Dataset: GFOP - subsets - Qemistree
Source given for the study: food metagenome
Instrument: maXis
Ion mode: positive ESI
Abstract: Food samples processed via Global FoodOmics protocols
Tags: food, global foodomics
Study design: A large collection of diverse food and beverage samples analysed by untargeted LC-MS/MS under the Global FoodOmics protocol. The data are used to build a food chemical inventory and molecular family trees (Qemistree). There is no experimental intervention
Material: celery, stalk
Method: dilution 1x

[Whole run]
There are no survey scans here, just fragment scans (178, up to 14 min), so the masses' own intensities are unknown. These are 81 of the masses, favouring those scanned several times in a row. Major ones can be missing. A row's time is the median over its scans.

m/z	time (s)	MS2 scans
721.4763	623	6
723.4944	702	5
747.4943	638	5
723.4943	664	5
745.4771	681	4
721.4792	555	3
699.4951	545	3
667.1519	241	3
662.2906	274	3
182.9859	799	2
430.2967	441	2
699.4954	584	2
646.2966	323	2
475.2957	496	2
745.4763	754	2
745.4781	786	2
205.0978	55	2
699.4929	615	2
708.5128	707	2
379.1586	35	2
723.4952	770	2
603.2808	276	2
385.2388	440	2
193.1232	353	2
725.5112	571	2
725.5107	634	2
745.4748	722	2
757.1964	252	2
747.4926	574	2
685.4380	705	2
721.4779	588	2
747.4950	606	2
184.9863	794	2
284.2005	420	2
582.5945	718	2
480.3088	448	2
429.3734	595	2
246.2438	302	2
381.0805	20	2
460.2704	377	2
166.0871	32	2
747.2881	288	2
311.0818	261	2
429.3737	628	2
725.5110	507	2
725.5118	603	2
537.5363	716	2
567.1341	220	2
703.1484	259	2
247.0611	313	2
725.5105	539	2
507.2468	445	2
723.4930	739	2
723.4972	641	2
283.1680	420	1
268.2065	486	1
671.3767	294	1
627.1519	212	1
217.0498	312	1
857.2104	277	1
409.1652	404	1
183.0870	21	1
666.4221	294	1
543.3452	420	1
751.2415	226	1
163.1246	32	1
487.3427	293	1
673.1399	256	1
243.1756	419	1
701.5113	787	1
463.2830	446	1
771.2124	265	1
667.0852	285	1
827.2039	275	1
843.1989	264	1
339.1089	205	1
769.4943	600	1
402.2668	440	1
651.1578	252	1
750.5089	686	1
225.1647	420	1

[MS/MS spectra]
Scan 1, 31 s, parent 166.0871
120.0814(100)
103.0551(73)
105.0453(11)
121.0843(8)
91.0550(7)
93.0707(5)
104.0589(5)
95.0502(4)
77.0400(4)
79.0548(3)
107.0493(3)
Level 2: Phenylalanine | C9H11NO2 | [M+H]+ | NC(Cc1ccccc1)C(=O)O

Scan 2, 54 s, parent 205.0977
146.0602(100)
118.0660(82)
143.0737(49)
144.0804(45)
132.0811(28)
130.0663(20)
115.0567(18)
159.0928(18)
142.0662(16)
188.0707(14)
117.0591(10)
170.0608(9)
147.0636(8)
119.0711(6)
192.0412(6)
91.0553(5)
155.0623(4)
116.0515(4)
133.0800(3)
Assigned product ions: 146.0602 C9H8NO+, 118.0660 C8H8N+. Putatively Tryptophan (C11H12N2O2, [M+H]+): NC(Cc1c[nH]c2ccccc12)C(=O)O

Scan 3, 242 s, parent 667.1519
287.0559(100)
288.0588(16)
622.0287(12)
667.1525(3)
[M+H]+ of C29H30O18; a weak lead is Luteolin 7-O-(2-apiosyl-6-malonyl)-glucoside, O=C(O)CC(=O)OCC1OC(Oc2cc(O)c3c(=O)cc(-c4ccc(O)c(O)c4)oc3c2)C(OC2OCC(O)(CO)C2O)C(O)C1O or something close to it. Estimated probability 0.51. Class: Flavonoids.
Structure candidates, most likely first:
- Luteolin 7-O-(2-apiosyl-6-malonyl)-glucoside, O=C(O)CC(=O)OCC1OC(Oc2cc(O)c3c(=O)cc(-c4ccc(O)c(O)c4)oc3c2)C(OC2OCC(O)(CO)C2O)C(O)C1O as [M+H]+: 32%
- Cyanidin 3-(6''-malonylsambubioside), O=C(O)CC(=O)OCC1OC(Oc2cc3c(O)cc(O)cc3[o+]c2-c2ccc(O)c(O)c2)C(OC2OCC(O)C(O)C2O)C(O)C1O as [M]+: 8%
- none of these: 60%

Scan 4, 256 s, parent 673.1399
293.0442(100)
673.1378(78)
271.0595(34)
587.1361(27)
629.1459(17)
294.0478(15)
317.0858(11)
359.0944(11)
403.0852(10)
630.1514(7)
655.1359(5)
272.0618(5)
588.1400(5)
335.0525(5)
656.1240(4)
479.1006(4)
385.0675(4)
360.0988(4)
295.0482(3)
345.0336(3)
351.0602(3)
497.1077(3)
Neutral losses: C3H2O3 to 587.1361. Fragment formulas: 629.1459 C28H30NaO15+, 359.0944 C13H20NaO10+, 335.0525 C17H12NaO6+, 293.0442 C17H9O5+. [M+Na]+ of C29H30O17; a weak lead is Malonylapiin, O=C(O)CC(=O)OCC1OC(Oc2cc(O)c3c(=O)cc(-c4ccc(O)cc4)oc3c2)C(OC2OCC(O)(CO)C2O)C(O)C1O or something close to it. Estimated probability 0.52. Class: Flavonoids.
Structure candidates for C29H30O17 [M+Na]+, most likely first:
- Malonylapiin, O=C(O)CC(=O)OCC1OC(Oc2cc(O)c3c(=O)cc(-c4ccc(O)cc4)oc3c2)C(OC2OCC(O)(CO)C2O)C(O)C1O: 11%
- none of these: 89%

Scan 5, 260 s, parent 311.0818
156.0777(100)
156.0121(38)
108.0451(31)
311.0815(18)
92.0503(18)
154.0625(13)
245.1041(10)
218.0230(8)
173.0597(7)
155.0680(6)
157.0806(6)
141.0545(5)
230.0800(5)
Fragments: 156.0777 C6H10N3O2+, 156.0121 C6H6NO2S+, 108.0451 C6H6NO+. Likely Sulfadimethoxine, COc1cc(NS(=O)(=O)c2ccc(N)cc2)nc(OC)n1 (C12H14N4O4S, [M+H]+). Estimated probability 0.79. Class: Benzene and substituted derivatives.
Structure candidates for C12H14N4O4S [M+H]+, most likely first:
- Sulfadimethoxine, COc1cc(NS(=O)(=O)c2ccc(N)cc2)nc(OC)n1: 79%
- sulphamoprine, COc1cc(OC)nc(NS(=O)(=O)c2ccc(N)cc2)n1: 9%
- Sulfadoxine, COc1ncnc(NS(=O)(=O)c2ccc(N)cc2)c1OC: 5%
- none of these: 7%

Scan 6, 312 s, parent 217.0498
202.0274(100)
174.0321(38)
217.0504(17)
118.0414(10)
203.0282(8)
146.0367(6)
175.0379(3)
[M+H]+ of Bergapten (C12H8O4); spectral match. COc1c2ccoc2cc2oc(=O)ccc12. Belongs to Phenylpropanoids and polyketides / Coumarins and derivatives.

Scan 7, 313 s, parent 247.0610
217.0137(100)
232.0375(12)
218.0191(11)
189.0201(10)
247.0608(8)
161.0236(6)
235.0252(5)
[M+H]+ of Isopimpinellin (C13H10O5); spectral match. COc1c2ccoc2c(OC)c2oc(=O)ccc12

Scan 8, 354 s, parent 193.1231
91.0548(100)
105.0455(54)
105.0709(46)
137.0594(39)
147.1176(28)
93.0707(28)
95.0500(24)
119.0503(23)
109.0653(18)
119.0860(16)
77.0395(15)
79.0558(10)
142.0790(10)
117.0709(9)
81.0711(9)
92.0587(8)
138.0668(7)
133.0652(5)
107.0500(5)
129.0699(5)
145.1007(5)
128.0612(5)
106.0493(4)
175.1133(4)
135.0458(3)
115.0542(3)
Neutral losses: CH2O2 to 147.1176, C4H8 to 137.0594. Fragment formulas: 105.0709 C8H9+, 91.0548 C7H7+. Tentatively Senkyunolide A, CCCCC1OC(=O)C2=C1CCC=C2 (C12H16O2, [M+H]+). Estimated probability 0.57.
Structure candidates for C12H16O2 [M+H]+, most likely first:
- Senkyunolide A, CCCCC1OC(=O)C2=C1CCC=C2: 57%
- 3-butan-2-yl-4,5-dihydro-3H-2-benzofuran-1-one, CCC(C)C1OC(=O)C2=C1CCC=C2: 5%
- none of these: 38%

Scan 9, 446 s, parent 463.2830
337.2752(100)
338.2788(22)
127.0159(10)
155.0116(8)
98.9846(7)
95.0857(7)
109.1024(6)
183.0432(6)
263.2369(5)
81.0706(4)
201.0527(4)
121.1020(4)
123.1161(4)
Fragment formulas: 337.2752 C21H37O3+, 263.2369 C18H31O+, 183.0432 C12H7O2+, 127.0159 C2H8O4P+, 98.9846 H4O4P+, 95.0857 C7H11+. [M+H]+ of C23H43O7P; a weak lead is CCCCCC=CCC=CCCCCCCCC(=O)OCC(O)COP(=O)(O)OCC or something close to it. Estimated probability 0.53. Class: Glycerophospholipids.
Structure candidates for C23H43O7P [M+H]+, most likely first:
- CCCCCC=CCC=CCCCCCCCC(=O)OCC(O)COP(=O)(O)OCC: 41%
- CCCCCC=CCC=CCCCCCCCC(=O)OC(CO)COP(=O)(O)OCC (in silico): 5%
- none of these: 54%

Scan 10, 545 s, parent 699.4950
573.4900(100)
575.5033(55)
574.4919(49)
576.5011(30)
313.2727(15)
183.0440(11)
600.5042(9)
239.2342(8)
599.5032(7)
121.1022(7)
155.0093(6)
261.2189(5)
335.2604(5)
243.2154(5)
Assigned ions: 575.5033 C37H67O4+, 573.4900 C37H65O4+. [M+H]+ of C39H71O8P; a weak lead is CCC=CCC=CCC=CCCCCCCCC(=O)OC(COC(=O)CCCCCCCCCCCCCCC)COP(=O)(O)OCC or something close to it. Estimated probability 0.67. Class: Glycerophospholipids.

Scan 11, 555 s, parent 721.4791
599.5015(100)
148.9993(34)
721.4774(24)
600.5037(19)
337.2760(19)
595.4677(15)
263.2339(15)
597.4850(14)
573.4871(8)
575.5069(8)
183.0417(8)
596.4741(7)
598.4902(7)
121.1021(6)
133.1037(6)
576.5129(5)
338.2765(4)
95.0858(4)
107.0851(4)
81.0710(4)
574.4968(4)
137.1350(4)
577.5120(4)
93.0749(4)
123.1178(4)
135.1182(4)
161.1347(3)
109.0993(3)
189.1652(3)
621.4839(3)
Assigned product ions: 599.5015 C37H68NaO4+, 597.4850 C37H66NaO4+, 337.2760 C21H37O3+, 263.2339 C16H32NaO+. Ion C39H71NaO8P+, likely [M+Na]+ of C39H71O8P; structure open. Estimated probability 0.87. Class: Glycerophospholipids.

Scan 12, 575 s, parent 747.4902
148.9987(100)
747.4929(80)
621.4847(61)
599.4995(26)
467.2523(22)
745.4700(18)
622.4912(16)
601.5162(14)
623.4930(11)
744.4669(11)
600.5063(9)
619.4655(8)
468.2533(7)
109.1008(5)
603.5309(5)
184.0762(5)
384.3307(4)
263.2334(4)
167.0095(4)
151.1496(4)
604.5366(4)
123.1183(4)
Assigned ions: 467.2523 C23H41NaO6P+, 263.2334 C16H32NaO+, 109.1008 C8H13+. [M+Na]+ of C41H73O8P; a weak lead is CCCCCC=CCC=CCCCCCCCC(=O)OCC(COP(=O)(O)OCC)OC(=O)CCCCCCCC=CCC=CCCCCC or something close to it. Estimated probability 0.52.

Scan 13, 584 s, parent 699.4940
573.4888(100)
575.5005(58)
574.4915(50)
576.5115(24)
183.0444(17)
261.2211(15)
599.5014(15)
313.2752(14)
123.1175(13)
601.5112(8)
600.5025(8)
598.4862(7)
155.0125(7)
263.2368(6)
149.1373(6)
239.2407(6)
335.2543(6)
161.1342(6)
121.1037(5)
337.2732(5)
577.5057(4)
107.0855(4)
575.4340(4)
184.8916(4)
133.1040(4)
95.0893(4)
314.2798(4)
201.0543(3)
Peaks explained: 575.5005 C37H67O4+, 573.4888 C37H65O4+. [M+H]+ of C39H71O8P; a weak lead is CCC=CCC=CCC=CCCCCCCCC(=O)OC(COC(=O)CCCCCCCCCCCCCCC)COP(=O)(O)OCC or something close to it. Estimated probability 0.65. Class: Glycerophospholipids.

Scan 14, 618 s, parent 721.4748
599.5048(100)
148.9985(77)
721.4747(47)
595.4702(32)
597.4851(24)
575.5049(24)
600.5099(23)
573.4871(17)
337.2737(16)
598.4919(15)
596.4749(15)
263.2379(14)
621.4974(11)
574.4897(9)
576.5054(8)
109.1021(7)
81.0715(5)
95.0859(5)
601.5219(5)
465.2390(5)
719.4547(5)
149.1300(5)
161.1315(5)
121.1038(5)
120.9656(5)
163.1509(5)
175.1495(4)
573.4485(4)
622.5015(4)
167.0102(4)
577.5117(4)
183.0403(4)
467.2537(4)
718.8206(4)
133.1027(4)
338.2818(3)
Peaks explained: 599.5048 C37H68NaO4+, 597.4851 C37H66NaO4+, 575.5049 C37H67O4+. CCC=CCC=CCC=CCCCCCCCC(=O)OC(COC(=O)CCCCCCCCCCCCCCC)COP(=O)(O)OCC or a close isomer (C39H71O8P, [M+Na]+). Estimated probability 0.91. Class: Glycerophospholipids.
Structure candidates for C39H71O8P [M+Na]+, most likely first:
- CCC=CCC=CCC=CCCCCCCCC(=O)OC(COC(=O)CCCCCCCCCCCCCCC)COP(=O)(O)OCC: 28%
- CCCC=CCC=CCCCCCCCC(=O)OC(COC(=O)CCCCCCCC=CCCCCCCCC)COP(=O)(O)OCC: 4%
- CCC=CCC=CCC=CCCCCCCCCCC(=O)OC(COC(=O)CCCCCCCCCCCCC)COP(=O)(O)OCC: 3%
- none of these: 65%

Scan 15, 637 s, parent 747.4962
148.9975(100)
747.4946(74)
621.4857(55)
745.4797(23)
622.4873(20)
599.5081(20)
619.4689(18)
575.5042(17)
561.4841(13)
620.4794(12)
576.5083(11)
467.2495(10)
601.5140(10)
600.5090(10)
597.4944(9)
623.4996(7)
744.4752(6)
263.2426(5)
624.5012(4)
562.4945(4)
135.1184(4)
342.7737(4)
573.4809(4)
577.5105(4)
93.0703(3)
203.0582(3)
Peaks explained: 623.4996 C39H68NaO4+, 148.9975 C2H7NaO4P+. Ion C41H73NaO8P+, likely [M+Na]+ of C41H73O8P; structure open. Estimated probability 0.94. Class: Glycerophospholipids.

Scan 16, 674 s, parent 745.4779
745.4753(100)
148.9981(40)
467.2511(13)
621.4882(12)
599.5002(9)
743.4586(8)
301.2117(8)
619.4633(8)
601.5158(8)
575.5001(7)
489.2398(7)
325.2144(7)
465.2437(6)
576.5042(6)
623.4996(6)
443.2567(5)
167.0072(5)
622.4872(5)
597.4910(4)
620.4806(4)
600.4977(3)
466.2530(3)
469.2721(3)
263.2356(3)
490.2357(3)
Ion C41H71NaO8P+, likely [M+Na]+ of C41H71O8P; structure open. Estimated probability 0.86. Class: Glycerophospholipids. This scan alone may not settle the call.

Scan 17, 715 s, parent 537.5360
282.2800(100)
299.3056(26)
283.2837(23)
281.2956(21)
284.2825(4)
Assigned product ions: 299.3056 C18H39N2O+, 282.2800 C18H36NO+, 281.2956 C18H37N2+. [M+H]+ of C34H68N2O2; a weak lead is N-[2-(hexadecanoylamino)ethyl]hexadecanamide, CCCCCCCCCCCCCCCC(=O)NCCNC(=O)CCCCCCCCCCCCCCC or something close to it. Estimated probability 0.68. Class: Fatty Acyls.

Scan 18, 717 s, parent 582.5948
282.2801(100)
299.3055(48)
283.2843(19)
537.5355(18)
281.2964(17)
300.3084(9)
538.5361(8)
Neutral losses: C2H7N to 537.5355. Fragment formulas: 299.3055 C18H39N2O+, 282.2801 C18H36NO+. [M+NH4]+ of C36H72N2O2; probably N-[2-(hexadecanoylamino)ethyl]octadecanamide, CCCCCCCCCCCCCCCCCC(=O)NCCNC(=O)CCCCCCCCCCCCCCC or a near isomer. Estimated probability 0.71.

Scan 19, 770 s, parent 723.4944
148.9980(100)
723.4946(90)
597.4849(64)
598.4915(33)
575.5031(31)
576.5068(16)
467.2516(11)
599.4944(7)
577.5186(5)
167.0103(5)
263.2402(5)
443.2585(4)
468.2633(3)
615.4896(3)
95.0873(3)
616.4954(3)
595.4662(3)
Fragments: 467.2516 C23H41NaO6P+, 148.9980 C2H7NaO4P+. [M+Na]+ of C39H73O8P; a weak lead is CCCCCC=CCC=CCCCCCCCC(=O)OCC(COP(=O)(O)OCC)OC(=O)CCCCCCCCCCCCCCC or something close to it. Estimated probability 0.53. Class: Glycerophospholipids.

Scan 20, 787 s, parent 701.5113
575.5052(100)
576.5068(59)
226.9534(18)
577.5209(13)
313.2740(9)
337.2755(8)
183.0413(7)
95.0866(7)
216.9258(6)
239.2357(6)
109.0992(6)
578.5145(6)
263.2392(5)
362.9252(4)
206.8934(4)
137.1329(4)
Assigned product ions: 577.5209 C37H69O4+, 575.5052 C37H67O4+, 337.2755 C21H37O3+, 313.2740 C19H37O3+, 183.0413 C5H12O5P+, 95.0866 C7H11+. [M+H]+ of C39H73O8P; a weak lead is 1-palmitoyl-2-linoleoyl-glycero-3-phosphoethanol, CCCCCC=CCC=CCCCCCCCC(=O)OC(COC(=O)CCCCCCCCCCCCCCC)COP(=O)(O)OCC or something close to it. Estimated probability 0.54. Class: Glycerophospholipids.

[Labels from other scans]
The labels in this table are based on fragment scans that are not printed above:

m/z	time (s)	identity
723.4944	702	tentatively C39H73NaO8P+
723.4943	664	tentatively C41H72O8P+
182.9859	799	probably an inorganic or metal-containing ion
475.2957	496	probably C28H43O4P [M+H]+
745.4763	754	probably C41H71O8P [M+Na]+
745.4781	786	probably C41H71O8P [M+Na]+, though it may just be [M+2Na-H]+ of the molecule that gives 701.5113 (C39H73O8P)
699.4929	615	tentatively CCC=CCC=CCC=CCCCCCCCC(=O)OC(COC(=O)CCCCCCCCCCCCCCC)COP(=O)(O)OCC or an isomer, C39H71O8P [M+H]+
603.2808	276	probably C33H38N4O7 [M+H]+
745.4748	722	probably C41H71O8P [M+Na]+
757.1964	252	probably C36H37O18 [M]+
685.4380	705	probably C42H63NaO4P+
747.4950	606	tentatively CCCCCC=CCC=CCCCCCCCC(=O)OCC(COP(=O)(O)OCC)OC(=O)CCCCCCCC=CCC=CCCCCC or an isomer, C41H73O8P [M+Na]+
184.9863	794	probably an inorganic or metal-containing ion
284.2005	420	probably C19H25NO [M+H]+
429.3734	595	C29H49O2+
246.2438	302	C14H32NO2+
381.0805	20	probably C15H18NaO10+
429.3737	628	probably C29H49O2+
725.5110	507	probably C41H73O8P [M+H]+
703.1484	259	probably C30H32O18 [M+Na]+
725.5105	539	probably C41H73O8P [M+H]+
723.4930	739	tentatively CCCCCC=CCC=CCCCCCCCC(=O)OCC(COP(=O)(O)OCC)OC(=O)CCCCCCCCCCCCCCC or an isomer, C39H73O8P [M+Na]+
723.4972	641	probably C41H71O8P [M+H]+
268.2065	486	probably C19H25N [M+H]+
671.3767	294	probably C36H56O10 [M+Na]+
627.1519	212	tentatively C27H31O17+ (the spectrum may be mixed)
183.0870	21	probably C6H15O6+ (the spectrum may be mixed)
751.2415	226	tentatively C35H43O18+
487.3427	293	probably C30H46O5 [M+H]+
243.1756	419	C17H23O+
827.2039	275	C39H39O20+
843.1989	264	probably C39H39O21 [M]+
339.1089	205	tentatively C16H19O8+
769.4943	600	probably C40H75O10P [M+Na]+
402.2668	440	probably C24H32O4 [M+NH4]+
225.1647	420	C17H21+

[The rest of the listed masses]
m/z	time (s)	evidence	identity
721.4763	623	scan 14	CCC=CCC=CCC=CCCCCCCCC(=O)OC(COC(=O)CCCCCCCCCCCCCCC)COP(=O)(O)OCC or an isomer, C39H71O8P [M+Na]+
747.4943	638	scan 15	probably C41H73O8P [M+Na]+
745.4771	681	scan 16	probably C41H71O8P [M+Na]+
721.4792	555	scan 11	probably C39H71O8P [M+Na]+
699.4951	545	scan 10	tentatively CCC=CCC=CCC=CCCCCCCCC(=O)OC(COC(=O)CCCCCCCCCCCCCCC)COP(=O)(O)OCC or an isomer, C39H71O8P [M+H]+
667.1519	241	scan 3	tentatively Luteolin 7-O-(2-apiosyl-6-malonyl)-glucoside or an isomer, C29H30O18 [M+H]+
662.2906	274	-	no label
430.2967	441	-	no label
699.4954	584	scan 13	tentatively CCC=CCC=CCC=CCCCCCCCC(=O)OC(COC(=O)CCCCCCCCCCCCCCC)COP(=O)(O)OCC or an isomer, C39H71O8P [M+H]+
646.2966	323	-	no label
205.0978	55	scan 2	putatively Tryptophan, C11H12N2O2 [M+H]+
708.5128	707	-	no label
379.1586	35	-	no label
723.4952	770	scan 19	tentatively CCCCCC=CCC=CCCCCCCCC(=O)OCC(COP(=O)(O)OCC)OC(=O)CCCCCCCCCCCCCCC or an isomer, C39H73O8P [M+Na]+
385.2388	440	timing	probably [M+H]+ of the molecule that gives 402.2668 (C24H32O4)
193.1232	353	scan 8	tentatively Senkyunolide A, C12H16O2 [M+H]+
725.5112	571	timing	probably [M+H]+ of the molecule that gives 747.4926 (C41H73O8P)
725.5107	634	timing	probably [M+H]+ of the molecule that gives 747.4943 (C41H73O8P)
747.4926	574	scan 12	tentatively CCCCCC=CCC=CCCCCCCCC(=O)OCC(COP(=O)(O)OCC)OC(=O)CCCCCCCC=CCC=CCCCCC or an isomer, C41H73O8P [M+Na]+
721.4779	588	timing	probably [M+Na]+ of the molecule that gives 699.4954 (C39H71O8P)
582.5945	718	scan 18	likely N-[2-(hexadecanoylamino)ethyl]octadecanamide or an isomer, C36H72N2O2 [M+NH4]+, usually a lab contaminant
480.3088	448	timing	probably [M+NH4]+ of the molecule that gives 463.2830 (tentatively CCCCCC=CCC=CCCCCCCCC(=O)OCC(O)COP(=O)(O)OCC or an isomer)
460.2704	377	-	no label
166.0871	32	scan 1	putatively Phenylalanine, C9H11NO2 [M+H]+
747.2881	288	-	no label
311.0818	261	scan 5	likely Sulfadimethoxine, C12H14N4O4S [M+H]+, often an added standard
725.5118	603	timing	probably [M+H]+ of the molecule that gives 747.4950 (C41H73O8P)
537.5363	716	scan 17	tentatively N-[2-(hexadecanoylamino)ethyl]hexadecanamide or an isomer, C34H68N2O2 [M+H]+, usually a lab contaminant
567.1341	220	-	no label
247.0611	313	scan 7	putatively Isopimpinellin, C13H10O5 [M+H]+
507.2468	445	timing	probably [M+2Na-H]+ of the molecule that gives 463.2830 (tentatively CCCCCC=CCC=CCCCCCCCC(=O)OCC(O)COP(=O)(O)OCC or an isomer)
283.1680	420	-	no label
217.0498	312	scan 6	putatively Bergapten, C12H8O4 [M+H]+
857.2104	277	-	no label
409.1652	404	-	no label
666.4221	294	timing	probably [M+NH4]+ of the molecule that gives 671.3767 (C36H56O10)
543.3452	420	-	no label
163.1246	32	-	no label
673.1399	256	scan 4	tentatively Malonylapiin or an isomer, C29H30O17 [M+Na]+
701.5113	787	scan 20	tentatively 1-palmitoyl-2-linoleoyl-glycero-3-phosphoethanol or an isomer, C39H73O8P [M+H]+
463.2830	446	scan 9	tentatively CCCCCC=CCC=CCCCCCCCC(=O)OCC(O)COP(=O)(O)OCC or an isomer, C23H43O7P [M+H]+
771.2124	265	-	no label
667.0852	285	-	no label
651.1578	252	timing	probably [M+H]+ of the molecule that gives 673.1399 (tentatively Malonylapiin or an isomer)
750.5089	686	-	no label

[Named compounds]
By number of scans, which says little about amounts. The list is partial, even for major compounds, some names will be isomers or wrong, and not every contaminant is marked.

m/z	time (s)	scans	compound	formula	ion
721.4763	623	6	CCC=CCC=CCC=CCCCCCCCC(=O)OC(COC(=O)CCCCCCCCCCCCCCC)COP(=O)(O)OCC or an isomer	C39H71O8P	[M+Na]+
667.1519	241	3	tentatively Luteolin 7-O-(2-apiosyl-6-malonyl)-glucoside or an isomer	C29H30O18	[M+H]+
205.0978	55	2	putatively Tryptophan	C11H12N2O2	[M+H]+
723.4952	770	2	tentatively CCCCCC=CCC=CCCCCCCCC(=O)OCC(COP(=O)(O)OCC)OC(=O)CCCCCCCCCCCCCCC or an isomer	C39H73O8P	[M+Na]+
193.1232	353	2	tentatively Senkyunolide A	C12H16O2	[M+H]+
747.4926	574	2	tentatively CCCCCC=CCC=CCCCCCCCC(=O)OCC(COP(=O)(O)OCC)OC(=O)CCCCCCCC=CCC=CCCCCC or an isomer	C41H73O8P	[M+Na]+
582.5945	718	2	likely N-[2-(hexadecanoylamino)ethyl]octadecanamide or an isomer, usually a lab contaminant	C36H72N2O2	[M+NH4]+
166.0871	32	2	putatively Phenylalanine	C9H11NO2	[M+H]+
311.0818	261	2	likely Sulfadimethoxine, often an added standard	C12H14N4O4S	[M+H]+
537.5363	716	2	tentatively N-[2-(hexadecanoylamino)ethyl]hexadecanamide or an isomer, usually a lab contaminant	C34H68N2O2	[M+H]+
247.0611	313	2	putatively Isopimpinellin	C13H10O5	[M+H]+
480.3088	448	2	tentatively CCCCCC=CCC=CCCCCCCCC(=O)OCC(O)COP(=O)(O)OCC or an isomer	C23H43O7P	probably [M+NH4]+
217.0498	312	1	putatively Bergapten	C12H8O4	[M+H]+
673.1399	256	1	tentatively Malonylapiin or an isomer	C29H30O17	[M+Na]+
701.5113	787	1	tentatively 1-palmitoyl-2-linoleoyl-glycero-3-phosphoethanol or an isomer	C39H73O8P	[M+H]+